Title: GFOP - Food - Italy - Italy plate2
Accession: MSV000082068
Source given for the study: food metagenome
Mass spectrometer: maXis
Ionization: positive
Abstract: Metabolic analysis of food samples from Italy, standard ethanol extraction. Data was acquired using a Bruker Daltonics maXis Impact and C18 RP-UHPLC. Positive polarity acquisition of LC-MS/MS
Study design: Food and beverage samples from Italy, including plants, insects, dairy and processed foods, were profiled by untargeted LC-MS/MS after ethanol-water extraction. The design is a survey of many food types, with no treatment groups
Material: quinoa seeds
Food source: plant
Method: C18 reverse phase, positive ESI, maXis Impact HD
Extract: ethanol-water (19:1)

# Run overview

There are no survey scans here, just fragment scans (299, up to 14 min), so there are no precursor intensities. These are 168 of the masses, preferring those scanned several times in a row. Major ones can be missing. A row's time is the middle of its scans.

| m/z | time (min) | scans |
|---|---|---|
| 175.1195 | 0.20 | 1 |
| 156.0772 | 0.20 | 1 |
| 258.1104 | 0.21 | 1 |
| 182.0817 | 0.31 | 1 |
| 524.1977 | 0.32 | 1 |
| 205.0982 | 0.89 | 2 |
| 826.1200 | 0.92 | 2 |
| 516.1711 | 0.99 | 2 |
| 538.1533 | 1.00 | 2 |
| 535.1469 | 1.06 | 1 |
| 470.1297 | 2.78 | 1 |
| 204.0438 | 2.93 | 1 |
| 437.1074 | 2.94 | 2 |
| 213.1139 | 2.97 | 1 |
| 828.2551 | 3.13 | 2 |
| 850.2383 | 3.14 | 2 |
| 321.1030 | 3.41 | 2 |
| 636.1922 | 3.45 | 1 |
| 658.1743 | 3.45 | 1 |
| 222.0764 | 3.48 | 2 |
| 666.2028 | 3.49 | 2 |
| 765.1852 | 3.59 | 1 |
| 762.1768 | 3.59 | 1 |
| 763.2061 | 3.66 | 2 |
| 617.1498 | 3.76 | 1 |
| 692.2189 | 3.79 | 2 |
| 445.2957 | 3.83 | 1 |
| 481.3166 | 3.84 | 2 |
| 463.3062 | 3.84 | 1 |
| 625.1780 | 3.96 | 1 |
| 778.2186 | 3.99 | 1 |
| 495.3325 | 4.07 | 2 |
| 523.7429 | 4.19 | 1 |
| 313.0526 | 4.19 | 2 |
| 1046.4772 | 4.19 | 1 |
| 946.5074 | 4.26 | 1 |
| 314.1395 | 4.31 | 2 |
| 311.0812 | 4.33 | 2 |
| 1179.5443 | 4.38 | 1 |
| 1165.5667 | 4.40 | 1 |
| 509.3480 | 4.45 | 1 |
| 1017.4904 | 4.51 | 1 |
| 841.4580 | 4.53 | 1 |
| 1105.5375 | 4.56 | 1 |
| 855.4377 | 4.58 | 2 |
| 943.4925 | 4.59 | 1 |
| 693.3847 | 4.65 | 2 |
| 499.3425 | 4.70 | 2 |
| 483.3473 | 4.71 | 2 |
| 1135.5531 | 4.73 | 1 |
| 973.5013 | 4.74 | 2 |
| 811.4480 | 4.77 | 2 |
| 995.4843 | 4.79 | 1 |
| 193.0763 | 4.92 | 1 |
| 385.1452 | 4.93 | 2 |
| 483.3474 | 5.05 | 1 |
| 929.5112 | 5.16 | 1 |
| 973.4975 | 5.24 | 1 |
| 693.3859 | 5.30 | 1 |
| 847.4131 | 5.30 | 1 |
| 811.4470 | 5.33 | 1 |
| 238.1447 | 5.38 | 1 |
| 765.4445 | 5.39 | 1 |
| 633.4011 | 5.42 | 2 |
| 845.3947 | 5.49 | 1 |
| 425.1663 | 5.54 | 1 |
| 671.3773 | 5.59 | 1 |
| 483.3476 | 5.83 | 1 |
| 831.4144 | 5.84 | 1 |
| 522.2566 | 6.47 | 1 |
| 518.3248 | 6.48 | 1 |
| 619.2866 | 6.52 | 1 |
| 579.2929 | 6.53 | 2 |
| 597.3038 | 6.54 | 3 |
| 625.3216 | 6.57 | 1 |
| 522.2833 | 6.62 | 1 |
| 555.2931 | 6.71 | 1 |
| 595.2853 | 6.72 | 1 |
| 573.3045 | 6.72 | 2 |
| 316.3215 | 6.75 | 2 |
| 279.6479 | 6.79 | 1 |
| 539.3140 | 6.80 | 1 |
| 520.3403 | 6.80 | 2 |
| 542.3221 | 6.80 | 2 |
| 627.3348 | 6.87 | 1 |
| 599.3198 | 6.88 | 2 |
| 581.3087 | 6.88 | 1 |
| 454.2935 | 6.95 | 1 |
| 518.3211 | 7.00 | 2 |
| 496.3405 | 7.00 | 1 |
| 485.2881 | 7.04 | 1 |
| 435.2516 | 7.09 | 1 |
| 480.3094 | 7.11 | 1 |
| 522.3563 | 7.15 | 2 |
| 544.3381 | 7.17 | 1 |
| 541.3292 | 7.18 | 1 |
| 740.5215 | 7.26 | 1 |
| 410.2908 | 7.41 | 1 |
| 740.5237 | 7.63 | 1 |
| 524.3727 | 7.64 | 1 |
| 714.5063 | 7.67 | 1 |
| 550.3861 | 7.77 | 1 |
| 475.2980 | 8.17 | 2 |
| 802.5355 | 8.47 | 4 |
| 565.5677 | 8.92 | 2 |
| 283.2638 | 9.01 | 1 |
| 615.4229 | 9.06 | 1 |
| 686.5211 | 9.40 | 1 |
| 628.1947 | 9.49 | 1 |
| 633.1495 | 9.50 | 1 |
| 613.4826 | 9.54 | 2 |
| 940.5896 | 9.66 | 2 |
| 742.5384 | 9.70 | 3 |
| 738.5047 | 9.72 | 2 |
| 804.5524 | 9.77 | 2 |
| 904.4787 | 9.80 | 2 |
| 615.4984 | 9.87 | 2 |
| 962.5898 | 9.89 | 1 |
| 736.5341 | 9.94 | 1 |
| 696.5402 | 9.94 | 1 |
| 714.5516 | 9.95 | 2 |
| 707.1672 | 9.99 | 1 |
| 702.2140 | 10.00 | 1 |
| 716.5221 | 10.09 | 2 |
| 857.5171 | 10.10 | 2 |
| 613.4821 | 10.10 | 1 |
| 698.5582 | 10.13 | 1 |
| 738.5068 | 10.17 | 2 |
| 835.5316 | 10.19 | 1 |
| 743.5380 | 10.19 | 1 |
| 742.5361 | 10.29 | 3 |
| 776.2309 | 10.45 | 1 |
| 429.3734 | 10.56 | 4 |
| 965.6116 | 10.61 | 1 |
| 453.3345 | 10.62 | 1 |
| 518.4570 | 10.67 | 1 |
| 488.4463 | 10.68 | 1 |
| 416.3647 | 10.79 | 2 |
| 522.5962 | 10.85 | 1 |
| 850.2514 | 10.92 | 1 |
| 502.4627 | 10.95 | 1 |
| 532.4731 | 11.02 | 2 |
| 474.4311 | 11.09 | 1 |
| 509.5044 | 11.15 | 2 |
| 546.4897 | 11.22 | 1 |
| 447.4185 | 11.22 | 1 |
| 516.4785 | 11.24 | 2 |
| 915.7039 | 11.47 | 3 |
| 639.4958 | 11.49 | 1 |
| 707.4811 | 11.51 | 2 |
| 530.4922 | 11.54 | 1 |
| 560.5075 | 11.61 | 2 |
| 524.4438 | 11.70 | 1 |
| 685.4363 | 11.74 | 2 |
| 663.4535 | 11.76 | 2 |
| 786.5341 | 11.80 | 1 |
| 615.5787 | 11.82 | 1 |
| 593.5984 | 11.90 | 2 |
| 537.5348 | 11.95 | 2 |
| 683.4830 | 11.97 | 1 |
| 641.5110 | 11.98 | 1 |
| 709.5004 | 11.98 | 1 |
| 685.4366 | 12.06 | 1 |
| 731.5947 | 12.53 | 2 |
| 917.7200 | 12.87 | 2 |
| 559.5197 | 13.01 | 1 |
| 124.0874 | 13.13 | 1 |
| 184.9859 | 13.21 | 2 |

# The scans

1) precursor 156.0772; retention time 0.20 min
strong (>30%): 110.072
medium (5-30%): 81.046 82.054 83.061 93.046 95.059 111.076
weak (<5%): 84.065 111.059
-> Level 2: histidine | C6H9N3O2 | [M+H]+ | NC(Cc1cnc[nH]1)C(=O)O. Class: Organic acids and derivatives > Carboxylic acids and derivatives.
Peak assignments:
- 110.072 C5H8N3+ histidine immonium
- 93.046 C5H5N2+ loss of CH5NO2
- 83.061 C4H7N2+ loss of C2H3NO2

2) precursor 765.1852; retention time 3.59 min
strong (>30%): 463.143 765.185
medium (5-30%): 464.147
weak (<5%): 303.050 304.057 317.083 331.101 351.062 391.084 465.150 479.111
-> quercetin 3-(2G-xylosylrutinoside), CC1OC(OCC2OC(Oc3c(-c4ccc(O)c(O)c4)oc4cc(O)cc(O)c4c3=O)C(OC3OCC(O)C(O)C3O)C(O)C2O)C(O)C(O)C1O or a close isomer (C32H38O20, [M+Na]+). Confidence 0.96. Class: Flavonoids.
Structure candidates for C32H38O20 [M+Na]+, most likely first:
- quercetin 3-(2G-xylosylrutinoside), CC1OC(OCC2OC(Oc3c(-c4ccc(O)c(O)c4)oc4cc(O)cc(O)c4c3=O)C(OC3OCC(O)C(O)C3O)C(O)C2O)C(O)C(O)C1O: 0.08
- CC1OC(OCC2OC(Oc3c(-c4ccc(O)c(O)c4)oc4cc(O)cc(O)c4c3=O)C(OC3OCC(O)(CO)C3O)C(O)C2O)C(O)C(O)C1O: 0.07
- Helicianeoide B, CC1OC(Oc2c(-c3ccc(O)c(O)c3)oc3cc(O)cc(O)c3c2=O)C(OC2OC(COC3OCC(O)C(O)C3O)C(O)C(O)C2O)C(O)C1O: 0.04
- CC1OC(OCC2OC(Oc3c(-c4ccc(O)c(O)c4)oc4cc(O)cc(O)c4c3=O)C(O)C(OC3OCC(O)C(O)C3O)C2O)C(O)C(O)C1O: 0.03
- other: 0.78
Peak assignments:
- 765.185 C32H38NaO20+ precursor
- 331.101 C12H20NaO9+
- 317.083 C20H13O4+

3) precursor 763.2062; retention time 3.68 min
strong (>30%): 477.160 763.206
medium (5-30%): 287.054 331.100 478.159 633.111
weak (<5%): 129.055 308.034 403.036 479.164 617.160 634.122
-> [M+Na]+ of C33H40O19. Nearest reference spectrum Clitorin, CC1OC(OCC2OC(Oc3c(-c4ccc(O)cc4)oc4cc(O)cc(O)c4c3=O)C(OC3OC(C)C(O)C(O)C3O)C(O)C2O)C(O)C(O)C1O; the fit is partial, so an isomer is as likely. Class: Flavonoids.
Peak assignments:
- 763.206 C33H40NaO19+ precursor
- 633.111 C26H26NaO17+
- 478.159 C25H27NaO8+•
- 331.100 C12H20NaO9+
- 129.055 C6H9O3+

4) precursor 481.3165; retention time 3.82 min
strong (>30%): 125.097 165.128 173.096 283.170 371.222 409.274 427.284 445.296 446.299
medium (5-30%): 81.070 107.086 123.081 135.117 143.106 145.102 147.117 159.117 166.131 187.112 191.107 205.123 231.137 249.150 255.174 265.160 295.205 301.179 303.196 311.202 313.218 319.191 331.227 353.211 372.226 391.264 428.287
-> Likely Ecdysterone, CC(C)(O)CCC(O)C(C)(O)C1CCC2(O)C3=CC(=O)C4CC(O)C(O)CC4(C)C3CCC12C or a close isomer (C27H44O7, [M+H]+). Confidence 0.74. Class: Steroids and steroid derivatives.
Peak assignments:
- 445.296 C27H41O5+ loss of 2 H2O
- 427.284 C27H39O4+ loss of 3 H2O
- 409.274 C27H37O3+
- 391.264 C27H35O2+
- 331.227 C21H31O3+
- 319.191 C19H27O4+
- 303.196 C19H27O3+
- 249.150 C15H21O3+
- 231.137 C15H19O2+
- 205.123 C13H17O2+
- 191.107 C12H15O2+
- 187.112 C13H15O+
- 173.096 C12H13O+
- 165.128 C11H17O+
- 159.117 C12H15+
- 147.117 C11H15+
- 145.102 C11H13+
- 143.106 C8H15O2+
- 135.117 C10H15+
- 125.097 C8H13O+
- 123.081 C8H11O+
- 107.086 C8H11+
- 81.070 C6H9+

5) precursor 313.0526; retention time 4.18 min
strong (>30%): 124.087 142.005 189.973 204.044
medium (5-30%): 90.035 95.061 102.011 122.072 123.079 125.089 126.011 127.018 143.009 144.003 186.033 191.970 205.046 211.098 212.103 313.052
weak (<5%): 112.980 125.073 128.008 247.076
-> Tentatively Cc1cc(C)nc(NS(=O)(=O)c2ccc(N)c(Cl)c2)n1 (C12H13ClN4O2S, [M+H]+). Confidence 0.65. Class: Benzene and substituted derivatives.
Structure candidates for C12H13ClN4O2S [M+H]+, most likely first:
- Cc1cc(C)nc(NS(=O)(=O)c2ccc(N)c(Cl)c2)n1: 0.65
- Cc1cc(C)nc(NS(=O)(=O)c2ccc(N)cc2Cl)n1: 0.05
- other: 0.30
Peak assignments:
- 313.052 C12H14ClN4O2S+ precursor
- 211.098 C12H11N4+
- 189.973 C6H5ClNO2S+
- 142.005 C6H5ClNO+
- 126.011 C6H5ClN+
- 124.087 C6H10N3+
- 123.079 C6H9N3+•
- 122.072 C6H8N3+
- 102.011 C4H5ClN+
- 95.061 C5H7N2+
- 90.035 C6H4N+

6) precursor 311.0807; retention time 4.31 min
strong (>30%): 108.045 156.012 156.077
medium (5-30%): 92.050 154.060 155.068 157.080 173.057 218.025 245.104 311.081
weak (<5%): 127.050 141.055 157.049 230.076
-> Likely Sulfadimethoxine, COc1cc(NS(=O)(=O)c2ccc(N)cc2)nc(OC)n1 (C12H14N4O4S, [M+H]+). Confidence 0.79. Class: Benzene and substituted derivatives.
Structure candidates for C12H14N4O4S [M+H]+, most likely first:
- Sulfadimethoxine, COc1cc(NS(=O)(=O)c2ccc(N)cc2)nc(OC)n1: 0.79
- sulphamoprine, COc1cc(OC)nc(NS(=O)(=O)c2ccc(N)cc2)n1: 0.09
- Sulfadoxine, COc1ncnc(NS(=O)(=O)c2ccc(N)cc2)c1OC: 0.05
- other: 0.07
Peak assignments:
- 311.081 C12H15N4O4S+ precursor
- 245.104 C12H13N4O2+ loss of H2O2S
- 218.025 C6H8N3O4S+ loss of C6H7N
- 157.049 C7H9O4+
- 156.077 C6H10N3O2+
- 156.012 C6H6NO2S+
- 108.045 C6H6NO+
- 92.050 C6H6N+

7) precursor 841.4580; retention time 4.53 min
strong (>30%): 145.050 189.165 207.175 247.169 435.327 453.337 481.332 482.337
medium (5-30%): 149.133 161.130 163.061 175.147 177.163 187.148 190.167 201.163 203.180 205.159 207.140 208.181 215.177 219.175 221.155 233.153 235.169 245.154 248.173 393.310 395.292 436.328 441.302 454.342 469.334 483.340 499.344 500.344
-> Tentatively COC(=O)C1(C)CCC2(C(=O)OC3OC(CO)C(O)C(O)C3O)CCC3(C)C(=CCC4C5(C)CCC(OC6OC(CO)C(O)C(O)C6O)C(C)(CO)C5CCC43C)C2C1 or a related isomer (C43H68O16, [M+H]+). Confidence 0.52. Class: Prenol lipids.
Structure candidates for C43H68O16 [M+H]+, most likely first:
- COC(=O)C1(C)CCC2(C(=O)OC3OC(CO)C(O)C(O)C3O)CCC3(C)C(=CCC4C5(C)CCC(OC6OC(CO)C(O)C(O)C6O)C(C)(CO)C5CCC43C)C2C1: 0.35
- CC(=O)C12CCC(C)(C)CC1C1=CCC3C4(C)CC(O)C(OC5OC(CO)C(O)C(O)C5OC5OC(CO)C(O)C(O)C5O)C(C)(C(=O)O)C4CCC3(C)C1(CO)CC2: 0.04
- other: 0.61
Peak assignments:
- 499.344 C31H47O5+
- 481.332 C31H45O4+
- 469.334 C30H45O4+
- 453.337 C30H45O3+
- 441.302 C28H41O4+
- 435.327 C30H43O2+
- 247.169 C16H23O2+
- 245.154 C16H21O2+
- 235.169 C15H23O2+
- 233.153 C15H21O2+
- 221.155 C14H21O2+
- 219.175 C15H23O+
- 207.175 C14H23O+
- 205.159 C14H21O+
- 203.180 C15H23+
- 189.165 C14H21+
- 187.148 C14H19+
- 163.061 C6H11O5+
- 149.133 C11H17+
- 145.050 C6H9O4+

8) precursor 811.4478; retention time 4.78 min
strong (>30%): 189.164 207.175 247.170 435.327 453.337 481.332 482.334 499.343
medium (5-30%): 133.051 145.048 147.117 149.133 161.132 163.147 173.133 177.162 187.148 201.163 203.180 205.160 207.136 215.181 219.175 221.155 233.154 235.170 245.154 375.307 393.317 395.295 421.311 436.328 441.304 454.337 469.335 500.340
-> Tentatively Esculentoside C, COC(=O)C1(C)CCC2(C(=O)O)CCC3(C)C(=CCC4C5(C)CCC(OC6OCC(OC7OC(CO)C(O)C(O)C7O)C(O)C6O)C(C)(CO)C5CCC43C)C2C1 or a related isomer (C42H66O15, [M+H]+). Confidence 0.52. Class: Prenol lipids.
Structure candidates for C42H66O15 [M+H]+, most likely first:
- Esculentoside C, COC(=O)C1(C)CCC2(C(=O)O)CCC3(C)C(=CCC4C5(C)CCC(OC6OCC(OC7OC(CO)C(O)C(O)C7O)C(O)C6O)C(C)(CO)C5CCC43C)C2C1: 0.17
- COC(=O)C1(C)CCC2(C(=O)OC3OC(CO)C(O)C(O)C3O)CCC3(C)C(=CCC4C5(C)CCC(OC6OCC(O)C(O)C6O)C(C)(CO)C5CCC43C)C2C1: 0.17
- COC(=O)C1(C)CCC2(C(=O)O)CCC3(C)C(=CCC4C5(C)CCC(OC6OCC(O)C(O)C6OC6OC(CO)C(O)C(O)C6O)C(C)(CO)C5CCC43C)C2C1: 0.07
- other: 0.59
Peak assignments:
- 499.343 C31H47O5+
- 481.332 C31H45O4+
- 469.335 C30H45O4+
- 453.337 C30H45O3+
- 441.304 C28H41O4+
- 435.327 C30H43O2+
- 421.311 C29H41O2+
- 395.295 C27H39O2+
- 393.317 C28H41O+
- 375.307 C28H39+
- 247.170 C16H23O2+
- 245.154 C16H21O2+
- 235.170 C15H23O2+
- 233.154 C15H21O2+
- 221.155 C14H21O2+
- 219.175 C15H23O+
- 215.181 C16H23+
- 207.175 C14H23O+
- 205.160 C14H21O+
- 203.180 C15H23+
- 189.164 C14H21+
- 187.148 C14H19+
- 173.133 C13H17+
- 161.132 C12H17+
- 149.133 C11H17+
- 147.117 C11H15+
- 133.051 C5H9O4+

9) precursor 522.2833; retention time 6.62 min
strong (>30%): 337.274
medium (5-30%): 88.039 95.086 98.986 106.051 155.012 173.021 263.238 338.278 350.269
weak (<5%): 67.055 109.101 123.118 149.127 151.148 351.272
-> Likely the lipid LPS 18:2 (C24H44NO9P, [M+H]+). Confidence 0.72.
Peak assignments:
- 350.269 C21H36NO3+
- 337.274 C21H37O3+
- 263.238 C18H31O+
- 173.021 C3H10O6P+
- 155.012 C3H8O5P+
- 106.051 C3H8NO3+
- 95.086 C7H11+
- 88.039 C3H6NO2+

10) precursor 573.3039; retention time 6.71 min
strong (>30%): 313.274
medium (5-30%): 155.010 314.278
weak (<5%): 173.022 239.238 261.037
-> Likely the lipid LPI 16:0 (C25H49O12P, [M+H]+). Confidence 0.90.
Peak assignments:
- 313.274 C19H37O3+
- 239.238 C16H31O+
- 155.010 C3H8O5P+

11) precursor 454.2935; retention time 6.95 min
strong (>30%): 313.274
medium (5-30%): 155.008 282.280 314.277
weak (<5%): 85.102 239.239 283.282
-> [M+H]+ of LPE 16:0, C21H44NO7P (rule-based lipid annotation).
Peak assignments:
- 313.274 C19H37O3+
- 282.280 C18H36NO+

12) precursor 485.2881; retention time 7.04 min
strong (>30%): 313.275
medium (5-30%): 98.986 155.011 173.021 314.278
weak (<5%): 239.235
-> LPG 16:0, C22H45O9P, [M+H]+ (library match). Belongs to lysophosphatidylglycerol.
Peak assignments:
- 313.275 C19H37O3+
- 173.021 C3H10O6P+
- 155.011 C3H8O5P+

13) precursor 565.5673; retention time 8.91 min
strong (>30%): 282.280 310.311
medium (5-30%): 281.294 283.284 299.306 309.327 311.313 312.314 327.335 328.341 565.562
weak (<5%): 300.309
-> Likely N-[2-(hexadecanoylamino)ethyl]octadecanamide, CCCCCCCCCCCCCCCCCC(=O)NCCNC(=O)CCCCCCCCCCCCCCC or a close isomer (C36H72N2O2, [M+H]+). Confidence 0.73. Class: Fatty Acyls.
Peak assignments:
- 565.562 C36H73N2O2+ precursor
- 310.311 C20H40NO+
- 309.327 C20H41N2+
- 299.306 C18H39N2O+
- 282.280 C18H36NO+

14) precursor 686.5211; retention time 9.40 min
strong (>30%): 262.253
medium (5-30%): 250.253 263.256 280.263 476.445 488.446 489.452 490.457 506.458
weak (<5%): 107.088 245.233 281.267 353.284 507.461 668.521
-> A weak lead: HexCer 32:2;O3, C38H71NO9, [M+H]+. Confidence 0.62.
Peak assignments:
- 506.458 C32H60NO3+
- 488.446 C32H58NO2+
- 353.284 C25H37O+
- 280.263 C18H34NO+
- 262.253 C18H32N+
- 250.253 C17H32N+

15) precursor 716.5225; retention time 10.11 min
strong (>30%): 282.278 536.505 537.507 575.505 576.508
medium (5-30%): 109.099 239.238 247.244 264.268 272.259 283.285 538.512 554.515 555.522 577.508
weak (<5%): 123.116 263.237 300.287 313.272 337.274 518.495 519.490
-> phosphatidylethanolamine; PE 34:2; C39H74NO8P; [M+H]+.
Peak assignments:
- 575.505 C37H67O4+
- 554.515 C34H68NO4+
- 536.505 C34H66NO3+
- 518.495 C34H64NO2+
- 337.274 C21H37O3+
- 282.278 C18H36NO+
- 272.259 C16H34NO2+
- 247.244 C18H31+
- 239.238 C16H31O+

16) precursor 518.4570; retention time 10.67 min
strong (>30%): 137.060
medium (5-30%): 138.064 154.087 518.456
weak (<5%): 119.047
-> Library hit: CCCCCCCCCCCCCCCCCCCCCCCCC(=O)NCCc1ccc(O)c(O)c1; C33H59NO3; [M+H]+. Chain, branch and double-bond positions are not determined.
Peak assignments:
- 518.456 C33H60NO3+ precursor
- 154.087 C8H12NO2+
- 137.060 C8H9O2+

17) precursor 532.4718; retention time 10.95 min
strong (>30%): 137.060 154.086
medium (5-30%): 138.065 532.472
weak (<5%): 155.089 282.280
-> Tentatively N-[2-(3,4-dihydroxyphenyl)ethyl]hexacosanamide, CCCCCCCCCCCCCCCCCCCCCCCCCC(=O)NCCc1ccc(O)c(O)c1 or a related isomer (C34H61NO3, [M+H]+). The candidate was generated in silico. Confidence 0.82. Class: Phenols.
Peak assignments:
- 532.472 C34H62NO3+ precursor
- 154.086 C8H12NO2+
- 137.060 C8H9O2+

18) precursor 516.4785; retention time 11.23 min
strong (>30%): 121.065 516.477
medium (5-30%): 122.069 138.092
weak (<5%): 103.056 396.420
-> Tentatively N-[2-(4-hydroxyphenyl)ethyl]hexacosanamide, CCCCCCCCCCCCCCCCCCCCCCCCCC(=O)NCCc1ccc(O)cc1 or a related isomer (C34H61NO2, [M+H]+). Confidence 0.57. Class: Phenols.
Peak assignments:
- 516.477 C34H62NO2+ precursor
- 138.092 C8H12NO+
- 121.065 C8H9O+

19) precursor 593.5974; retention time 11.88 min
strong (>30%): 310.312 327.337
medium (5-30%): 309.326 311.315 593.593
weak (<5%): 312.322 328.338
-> Likely CCCCCCCCCCCCCCCCCC(=O)NCCNC(=O)CCCCCCCCCCCCCCCCC or a close isomer (C38H76N2O2, [M+H]+). Confidence 0.75. Class: Fatty Acyls.
Peak assignments:
- 327.337 C20H43N2O+
- 310.312 C20H40NO+
- 309.326 C20H41N2+

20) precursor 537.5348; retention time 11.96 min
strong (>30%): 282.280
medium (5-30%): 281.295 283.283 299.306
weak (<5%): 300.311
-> Tentatively N-[2-(hexadecanoylamino)ethyl]hexadecanamide, CCCCCCCCCCCCCCCC(=O)NCCNC(=O)CCCCCCCCCCCCCCC or a related isomer (C34H68N2O2, [M+H]+). Confidence 0.68. Class: Fatty Acyls.
Peak assignments:
- 299.306 C18H39N2O+
- 282.280 C18H36NO+
- 281.295 C18H37N2+

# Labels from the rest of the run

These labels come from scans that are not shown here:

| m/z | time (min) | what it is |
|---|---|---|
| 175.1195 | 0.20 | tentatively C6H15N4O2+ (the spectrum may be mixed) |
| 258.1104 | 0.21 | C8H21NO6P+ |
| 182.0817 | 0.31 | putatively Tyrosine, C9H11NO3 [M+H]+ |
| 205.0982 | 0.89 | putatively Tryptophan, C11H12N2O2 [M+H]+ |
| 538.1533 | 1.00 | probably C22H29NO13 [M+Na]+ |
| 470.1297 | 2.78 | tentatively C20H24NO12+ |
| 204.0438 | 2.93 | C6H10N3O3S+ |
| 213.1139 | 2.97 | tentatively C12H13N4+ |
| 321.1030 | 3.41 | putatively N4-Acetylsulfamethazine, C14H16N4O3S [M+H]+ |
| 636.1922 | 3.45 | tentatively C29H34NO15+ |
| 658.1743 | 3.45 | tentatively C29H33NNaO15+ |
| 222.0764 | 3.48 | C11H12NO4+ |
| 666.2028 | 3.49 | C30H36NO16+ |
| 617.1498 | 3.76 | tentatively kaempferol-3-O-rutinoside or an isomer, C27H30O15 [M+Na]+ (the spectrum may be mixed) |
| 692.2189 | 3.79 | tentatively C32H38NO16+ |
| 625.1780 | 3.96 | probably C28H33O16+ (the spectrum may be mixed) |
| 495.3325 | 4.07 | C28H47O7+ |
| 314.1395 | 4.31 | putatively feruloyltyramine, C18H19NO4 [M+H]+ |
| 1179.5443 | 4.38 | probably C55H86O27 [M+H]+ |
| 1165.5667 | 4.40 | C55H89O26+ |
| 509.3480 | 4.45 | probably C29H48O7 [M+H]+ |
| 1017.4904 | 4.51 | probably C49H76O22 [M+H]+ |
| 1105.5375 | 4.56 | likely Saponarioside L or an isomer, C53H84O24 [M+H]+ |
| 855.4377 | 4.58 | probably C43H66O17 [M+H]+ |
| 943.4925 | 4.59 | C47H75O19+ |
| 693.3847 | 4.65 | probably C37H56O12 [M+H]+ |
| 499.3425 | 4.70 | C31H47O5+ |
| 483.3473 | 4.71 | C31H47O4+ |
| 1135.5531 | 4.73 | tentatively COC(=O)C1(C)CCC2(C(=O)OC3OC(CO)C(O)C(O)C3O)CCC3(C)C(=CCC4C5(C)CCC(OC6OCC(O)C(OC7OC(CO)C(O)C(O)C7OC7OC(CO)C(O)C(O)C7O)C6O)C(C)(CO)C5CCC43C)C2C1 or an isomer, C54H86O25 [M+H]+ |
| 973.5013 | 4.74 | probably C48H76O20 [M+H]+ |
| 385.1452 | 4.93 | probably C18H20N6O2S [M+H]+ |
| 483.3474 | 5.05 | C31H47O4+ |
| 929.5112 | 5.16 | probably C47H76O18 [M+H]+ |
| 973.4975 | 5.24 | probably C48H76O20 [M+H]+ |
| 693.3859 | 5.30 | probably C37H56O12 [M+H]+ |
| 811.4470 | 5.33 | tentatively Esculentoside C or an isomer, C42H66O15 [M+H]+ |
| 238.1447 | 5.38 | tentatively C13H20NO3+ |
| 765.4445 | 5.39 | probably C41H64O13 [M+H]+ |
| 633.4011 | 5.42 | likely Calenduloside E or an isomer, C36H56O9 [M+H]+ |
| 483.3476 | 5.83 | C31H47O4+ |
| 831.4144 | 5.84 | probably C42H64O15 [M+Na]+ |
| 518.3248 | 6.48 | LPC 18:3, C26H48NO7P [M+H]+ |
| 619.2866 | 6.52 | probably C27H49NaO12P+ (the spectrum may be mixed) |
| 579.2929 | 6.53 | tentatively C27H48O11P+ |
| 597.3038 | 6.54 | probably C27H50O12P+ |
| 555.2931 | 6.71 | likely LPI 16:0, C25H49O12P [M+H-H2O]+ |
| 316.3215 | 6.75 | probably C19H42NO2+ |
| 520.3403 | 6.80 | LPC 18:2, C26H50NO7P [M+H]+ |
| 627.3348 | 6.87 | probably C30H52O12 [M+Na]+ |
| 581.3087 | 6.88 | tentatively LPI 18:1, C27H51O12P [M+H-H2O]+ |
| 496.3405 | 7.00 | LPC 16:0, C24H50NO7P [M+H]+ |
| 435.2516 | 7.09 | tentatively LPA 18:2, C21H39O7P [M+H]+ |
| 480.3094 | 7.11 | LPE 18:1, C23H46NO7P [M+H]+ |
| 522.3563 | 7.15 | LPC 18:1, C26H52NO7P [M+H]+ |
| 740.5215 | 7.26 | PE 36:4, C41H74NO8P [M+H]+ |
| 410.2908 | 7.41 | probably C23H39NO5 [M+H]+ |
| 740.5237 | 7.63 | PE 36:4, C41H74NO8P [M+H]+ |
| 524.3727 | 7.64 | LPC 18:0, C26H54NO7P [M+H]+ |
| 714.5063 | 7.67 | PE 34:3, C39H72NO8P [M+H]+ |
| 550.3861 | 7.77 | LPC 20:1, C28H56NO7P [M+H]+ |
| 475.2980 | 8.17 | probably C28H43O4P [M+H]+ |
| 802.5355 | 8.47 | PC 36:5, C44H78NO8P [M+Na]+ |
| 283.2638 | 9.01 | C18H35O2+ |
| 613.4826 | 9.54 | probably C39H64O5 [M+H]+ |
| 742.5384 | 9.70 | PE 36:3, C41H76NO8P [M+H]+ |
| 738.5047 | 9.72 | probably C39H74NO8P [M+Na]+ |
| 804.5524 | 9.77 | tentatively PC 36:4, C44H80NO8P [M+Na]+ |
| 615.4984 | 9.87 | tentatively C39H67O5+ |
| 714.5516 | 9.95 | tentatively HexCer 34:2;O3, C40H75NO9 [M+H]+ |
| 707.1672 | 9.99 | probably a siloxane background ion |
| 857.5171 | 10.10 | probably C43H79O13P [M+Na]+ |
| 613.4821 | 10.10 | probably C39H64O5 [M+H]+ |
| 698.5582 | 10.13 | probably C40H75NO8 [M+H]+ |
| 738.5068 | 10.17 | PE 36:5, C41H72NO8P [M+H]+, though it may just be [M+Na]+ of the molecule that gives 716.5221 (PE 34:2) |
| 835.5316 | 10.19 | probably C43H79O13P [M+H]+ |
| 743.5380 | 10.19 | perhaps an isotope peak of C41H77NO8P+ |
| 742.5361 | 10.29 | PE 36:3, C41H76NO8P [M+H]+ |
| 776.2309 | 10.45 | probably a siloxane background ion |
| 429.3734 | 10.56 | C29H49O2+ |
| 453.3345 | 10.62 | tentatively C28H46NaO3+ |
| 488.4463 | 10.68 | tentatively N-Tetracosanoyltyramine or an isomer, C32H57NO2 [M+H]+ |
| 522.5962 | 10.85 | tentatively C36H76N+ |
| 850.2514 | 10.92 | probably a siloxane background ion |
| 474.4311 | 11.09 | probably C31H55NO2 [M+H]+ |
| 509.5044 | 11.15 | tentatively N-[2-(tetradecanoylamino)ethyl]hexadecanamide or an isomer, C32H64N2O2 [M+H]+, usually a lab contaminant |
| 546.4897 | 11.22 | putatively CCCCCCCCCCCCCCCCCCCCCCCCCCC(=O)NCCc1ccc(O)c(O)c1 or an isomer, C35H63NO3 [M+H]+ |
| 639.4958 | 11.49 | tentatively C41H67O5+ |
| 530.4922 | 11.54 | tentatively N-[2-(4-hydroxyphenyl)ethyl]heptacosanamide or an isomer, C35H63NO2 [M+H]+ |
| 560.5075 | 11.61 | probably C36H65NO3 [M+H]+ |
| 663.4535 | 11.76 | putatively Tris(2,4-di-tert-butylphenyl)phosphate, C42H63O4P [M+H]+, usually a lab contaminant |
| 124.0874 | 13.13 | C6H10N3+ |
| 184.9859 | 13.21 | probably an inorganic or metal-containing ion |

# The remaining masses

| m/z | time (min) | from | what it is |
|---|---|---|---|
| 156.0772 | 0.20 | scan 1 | putatively histidine, C6H9N3O2 [M+H]+ |
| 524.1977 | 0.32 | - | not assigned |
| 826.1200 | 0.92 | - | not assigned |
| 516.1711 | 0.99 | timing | probably [M+H]+ of the molecule that gives 538.1533 (C22H29NO13) |
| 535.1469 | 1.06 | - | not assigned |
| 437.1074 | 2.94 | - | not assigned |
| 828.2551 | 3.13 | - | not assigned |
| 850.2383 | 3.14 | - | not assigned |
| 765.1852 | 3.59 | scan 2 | quercetin 3-(2G-xylosylrutinoside) or an isomer, C32H38O20 [M+Na]+ |
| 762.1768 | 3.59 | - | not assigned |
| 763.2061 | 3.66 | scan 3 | tentatively Clitorin or an isomer, C33H40O19 [M+Na]+ |
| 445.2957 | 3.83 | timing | probably [M+H-2H2O]+ of the molecule that gives 481.3166 (likely Ecdysterone or an isomer) |
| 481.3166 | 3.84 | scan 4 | likely Ecdysterone or an isomer, C27H44O7 [M+H]+ |
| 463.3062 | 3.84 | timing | probably [M+H-H2O]+ of the molecule that gives 481.3166 (likely Ecdysterone or an isomer) |
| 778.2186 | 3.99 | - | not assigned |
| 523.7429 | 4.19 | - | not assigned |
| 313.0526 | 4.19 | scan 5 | tentatively Cc1cc(C)nc(NS(=O)(=O)c2ccc(N)c(Cl)c2)n1, C12H13ClN4O2S [M+H]+, often an added standard |
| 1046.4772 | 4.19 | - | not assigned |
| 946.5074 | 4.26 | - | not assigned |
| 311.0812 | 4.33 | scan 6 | likely Sulfadimethoxine, C12H14N4O4S [M+H]+, often an added standard |
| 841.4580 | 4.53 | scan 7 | tentatively COC(=O)C1(C)CCC2(C(=O)OC3OC(CO)C(O)C(O)C3O)CCC3(C)C(=CCC4C5(C)CCC(OC6OC(CO)C(O)C(O)C6O)C(C)(CO)C5CCC43C)C2C1 or an isomer, C43H68O16 [M+H]+ |
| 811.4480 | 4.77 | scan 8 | tentatively Esculentoside C or an isomer, C42H66O15 [M+H]+ |
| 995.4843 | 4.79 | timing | probably [M+Na]+ of the molecule that gives 973.5013 (C48H76O20) |
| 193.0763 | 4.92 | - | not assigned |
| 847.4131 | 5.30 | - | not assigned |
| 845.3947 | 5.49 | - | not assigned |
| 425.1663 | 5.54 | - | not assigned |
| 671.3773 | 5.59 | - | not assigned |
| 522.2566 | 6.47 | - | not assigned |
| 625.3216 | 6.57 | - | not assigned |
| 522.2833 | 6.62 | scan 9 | likely LPS 18:2, C24H44NO9P [M+H]+ |
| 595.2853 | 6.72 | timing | probably [M+Na]+ of the molecule that gives 573.3045 (likely LPI 16:0) |
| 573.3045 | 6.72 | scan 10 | likely LPI 16:0, C25H49O12P [M+H]+ |
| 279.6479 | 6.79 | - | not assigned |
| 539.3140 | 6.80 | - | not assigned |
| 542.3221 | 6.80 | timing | probably [M+Na]+ of the molecule that gives 520.3403 (LPC 18:2) |
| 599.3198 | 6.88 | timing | probably [M+H]+ of the molecule that gives 581.3087 (tentatively LPI 18:1) |
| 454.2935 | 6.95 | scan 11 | LPE 16:0, C21H44NO7P [M+H]+ |
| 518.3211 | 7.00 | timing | probably [M+Na]+ of the molecule that gives 496.3405 (LPC 16:0) |
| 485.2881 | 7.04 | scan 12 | putatively LPG 16:0, C22H45O9P [M+H]+ |
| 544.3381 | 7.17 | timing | probably [M+Na]+ of the molecule that gives 522.3563 (LPC 18:1) |
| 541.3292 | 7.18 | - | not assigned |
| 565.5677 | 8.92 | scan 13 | likely N-[2-(hexadecanoylamino)ethyl]octadecanamide or an isomer, C36H72N2O2 [M+H]+, usually a lab contaminant |
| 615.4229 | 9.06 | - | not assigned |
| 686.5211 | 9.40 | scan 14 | tentatively HexCer 32:2;O3, C38H71NO9 [M+H]+ |
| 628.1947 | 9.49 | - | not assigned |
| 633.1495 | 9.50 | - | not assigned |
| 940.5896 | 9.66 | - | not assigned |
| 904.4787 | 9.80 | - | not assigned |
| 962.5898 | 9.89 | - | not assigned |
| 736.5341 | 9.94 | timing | probably [M+Na]+ of the molecule that gives 714.5516 (tentatively HexCer 34:2;O3) |
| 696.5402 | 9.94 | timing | probably [M+H-H2O]+ of the molecule that gives 714.5516 (tentatively HexCer 34:2;O3) |
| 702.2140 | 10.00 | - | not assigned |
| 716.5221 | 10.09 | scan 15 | PE 34:2, C39H74NO8P [M+H]+ |
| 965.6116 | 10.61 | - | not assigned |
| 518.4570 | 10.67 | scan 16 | putatively CCCCCCCCCCCCCCCCCCCCCCCCC(=O)NCCc1ccc(O)c(O)c1 or an isomer, C33H59NO3 [M+H]+ |
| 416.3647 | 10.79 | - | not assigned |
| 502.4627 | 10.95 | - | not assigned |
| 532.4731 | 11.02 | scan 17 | tentatively N-[2-(3,4-dihydroxyphenyl)ethyl]hexacosanamide or an isomer, C34H61NO3 [M+H]+ |
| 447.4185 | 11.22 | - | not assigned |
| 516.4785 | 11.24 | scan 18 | tentatively N-[2-(4-hydroxyphenyl)ethyl]hexacosanamide or an isomer, C34H61NO2 [M+H]+ |
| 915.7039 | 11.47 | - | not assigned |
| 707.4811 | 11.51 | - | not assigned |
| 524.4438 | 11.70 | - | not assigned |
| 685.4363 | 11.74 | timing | probably [M+Na]+ of the molecule that gives 663.4535 (putatively Tris(2,4-di-tert-butylphenyl)phosphate), usually a lab contaminant |
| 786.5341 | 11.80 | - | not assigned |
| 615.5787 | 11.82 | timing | probably [M+Na]+ of the molecule that gives 593.5984 (C38H76N2O2), usually a lab contaminant |
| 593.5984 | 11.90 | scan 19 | likely CCCCCCCCCCCCCCCCCC(=O)NCCNC(=O)CCCCCCCCCCCCCCCCC or an isomer, C38H76N2O2 [M+H]+, usually a lab contaminant |
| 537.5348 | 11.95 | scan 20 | tentatively N-[2-(hexadecanoylamino)ethyl]hexadecanamide or an isomer, C34H68N2O2 [M+H]+, usually a lab contaminant |
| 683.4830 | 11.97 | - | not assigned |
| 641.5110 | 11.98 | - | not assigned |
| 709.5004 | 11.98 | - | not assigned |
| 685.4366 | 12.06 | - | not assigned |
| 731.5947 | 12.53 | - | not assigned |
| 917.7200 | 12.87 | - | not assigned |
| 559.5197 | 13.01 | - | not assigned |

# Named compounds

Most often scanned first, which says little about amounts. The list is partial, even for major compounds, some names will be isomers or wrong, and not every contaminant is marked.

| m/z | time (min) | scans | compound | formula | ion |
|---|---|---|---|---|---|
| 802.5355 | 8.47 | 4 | PC 36:5 | C44H78NO8P | [M+Na]+ |
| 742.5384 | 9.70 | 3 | PE 36:3 | C41H76NO8P | [M+H]+ |
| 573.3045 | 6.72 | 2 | likely LPI 16:0 | C25H49O12P | [M+H]+ |
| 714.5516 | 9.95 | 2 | tentatively HexCer 34:2;O3 | C40H75NO9 | [M+H]+ |
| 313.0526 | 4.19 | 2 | tentatively Cc1cc(C)nc(NS(=O)(=O)c2ccc(N)c(Cl)c2)n1, often an added standard | C12H13ClN4O2S | [M+H]+ |
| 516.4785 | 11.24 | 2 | tentatively N-[2-(4-hydroxyphenyl)ethyl]hexacosanamide or an isomer | C34H61NO2 | [M+H]+ |
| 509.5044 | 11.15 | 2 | tentatively N-[2-(tetradecanoylamino)ethyl]hexadecanamide or an isomer, usually a lab contaminant | C32H64N2O2 | [M+H]+ |
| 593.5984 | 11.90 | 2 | likely CCCCCCCCCCCCCCCCCC(=O)NCCNC(=O)CCCCCCCCCCCCCCCCC or an isomer, usually a lab contaminant | C38H76N2O2 | [M+H]+ |
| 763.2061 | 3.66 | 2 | tentatively Clitorin or an isomer | C33H40O19 | [M+Na]+ |
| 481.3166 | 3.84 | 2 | likely Ecdysterone or an isomer | C27H44O7 | [M+H]+ |
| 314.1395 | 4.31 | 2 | putatively feruloyltyramine | C18H19NO4 | [M+H]+ |
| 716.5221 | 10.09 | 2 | PE 34:2 | C39H74NO8P | [M+H]+ |
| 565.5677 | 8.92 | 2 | likely N-[2-(hexadecanoylamino)ethyl]octadecanamide or an isomer, usually a lab contaminant | C36H72N2O2 | [M+H]+ |
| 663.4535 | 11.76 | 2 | putatively Tris(2,4-di-tert-butylphenyl)phosphate, usually a lab contaminant | C42H63O4P | [M+H]+ |
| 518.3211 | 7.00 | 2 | LPC 16:0 | C24H50NO7P | probably [M+Na]+ |
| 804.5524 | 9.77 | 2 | tentatively PC 36:4 | C44H80NO8P | [M+Na]+ |
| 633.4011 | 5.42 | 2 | likely Calenduloside E or an isomer | C36H56O9 | [M+H]+ |
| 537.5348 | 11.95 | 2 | tentatively N-[2-(hexadecanoylamino)ethyl]hexadecanamide or an isomer, usually a lab contaminant | C34H68N2O2 | [M+H]+ |
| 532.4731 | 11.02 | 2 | tentatively N-[2-(3,4-dihydroxyphenyl)ethyl]hexacosanamide or an isomer | C34H61NO3 | [M+H]+ |
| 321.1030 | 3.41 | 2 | putatively N4-Acetylsulfamethazine | C14H16N4O3S | [M+H]+ |
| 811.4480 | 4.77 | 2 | tentatively Esculentoside C or an isomer | C42H66O15 | [M+H]+ |
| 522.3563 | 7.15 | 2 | LPC 18:1 | C26H52NO7P | [M+H]+ |
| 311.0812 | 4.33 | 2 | likely Sulfadimethoxine, often an added standard | C12H14N4O4S | [M+H]+ |
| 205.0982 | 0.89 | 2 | putatively Tryptophan | C11H12N2O2 | [M+H]+ |
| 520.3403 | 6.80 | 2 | LPC 18:2 | C26H50NO7P | [M+H]+ |
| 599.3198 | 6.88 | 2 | tentatively LPI 18:1 | C27H51O12P | probably [M+H]+ |
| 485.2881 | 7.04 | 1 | putatively LPG 16:0 | C22H45O9P | [M+H]+ |
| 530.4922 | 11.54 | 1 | tentatively N-[2-(4-hydroxyphenyl)ethyl]heptacosanamide or an isomer | C35H63NO2 | [M+H]+ |
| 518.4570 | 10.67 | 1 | putatively CCCCCCCCCCCCCCCCCCCCCCCCC(=O)NCCc1ccc(O)c(O)c1 or an isomer | C33H59NO3 | [M+H]+ |
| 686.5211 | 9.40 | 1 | tentatively HexCer 32:2;O3 | C38H71NO9 | [M+H]+ |
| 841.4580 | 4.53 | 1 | tentatively COC(=O)C1(C)CCC2(C(=O)OC3OC(CO)C(O)C(O)C3O)CCC3(C)C(=CCC4C5(C)CCC(OC6OC(CO)C(O)C(O)C6O)C(C)(CO)C5CCC43C)C2C1 or an isomer | C43H68O16 | [M+H]+ |
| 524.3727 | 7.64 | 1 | LPC 18:0 | C26H54NO7P | [M+H]+ |
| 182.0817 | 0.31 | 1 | putatively Tyrosine | C9H11NO3 | [M+H]+ |
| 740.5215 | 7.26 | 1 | PE 36:4 | C41H74NO8P | [M+H]+ |
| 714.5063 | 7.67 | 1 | PE 34:3 | C39H72NO8P | [M+H]+ |
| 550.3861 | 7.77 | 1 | LPC 20:1 | C28H56NO7P | [M+H]+ |
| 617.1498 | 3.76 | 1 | tentatively kaempferol-3-O-rutinoside or an isomer (the spectrum may be mixed) | C27H30O15 | [M+Na]+ |
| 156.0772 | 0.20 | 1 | putatively histidine | C6H9N3O2 | [M+H]+ |
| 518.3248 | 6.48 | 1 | LPC 18:3 | C26H48NO7P | [M+H]+ |
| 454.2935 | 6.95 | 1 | LPE 16:0 | C21H44NO7P | [M+H]+ |
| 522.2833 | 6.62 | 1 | likely LPS 18:2 | C24H44NO9P | [M+H]+ |
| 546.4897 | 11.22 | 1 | putatively CCCCCCCCCCCCCCCCCCCCCCCCCCC(=O)NCCc1ccc(O)c(O)c1 or an isomer | C35H63NO3 | [M+H]+ |
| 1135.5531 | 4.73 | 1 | tentatively COC(=O)C1(C)CCC2(C(=O)OC3OC(CO)C(O)C(O)C3O)CCC3(C)C(=CCC4C5(C)CCC(OC6OCC(O)C(OC7OC(CO)C(O)C(O)C7OC7OC(CO)C(O)C(O)C7O)C6O)C(C)(CO)C5CCC43C)C2C1 or an isomer | C54H86O25 | [M+H]+ |
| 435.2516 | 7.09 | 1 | tentatively LPA 18:2 | C21H39O7P | [M+H]+ |
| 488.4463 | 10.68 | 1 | tentatively N-Tetracosanoyltyramine or an isomer | C32H57NO2 | [M+H]+ |
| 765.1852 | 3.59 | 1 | quercetin 3-(2G-xylosylrutinoside) or an isomer | C32H38O20 | [M+Na]+ |
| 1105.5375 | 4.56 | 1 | likely Saponarioside L or an isomer | C53H84O24 | [M+H]+ |
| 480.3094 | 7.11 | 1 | LPE 18:1 | C23H46NO7P | [M+H]+ |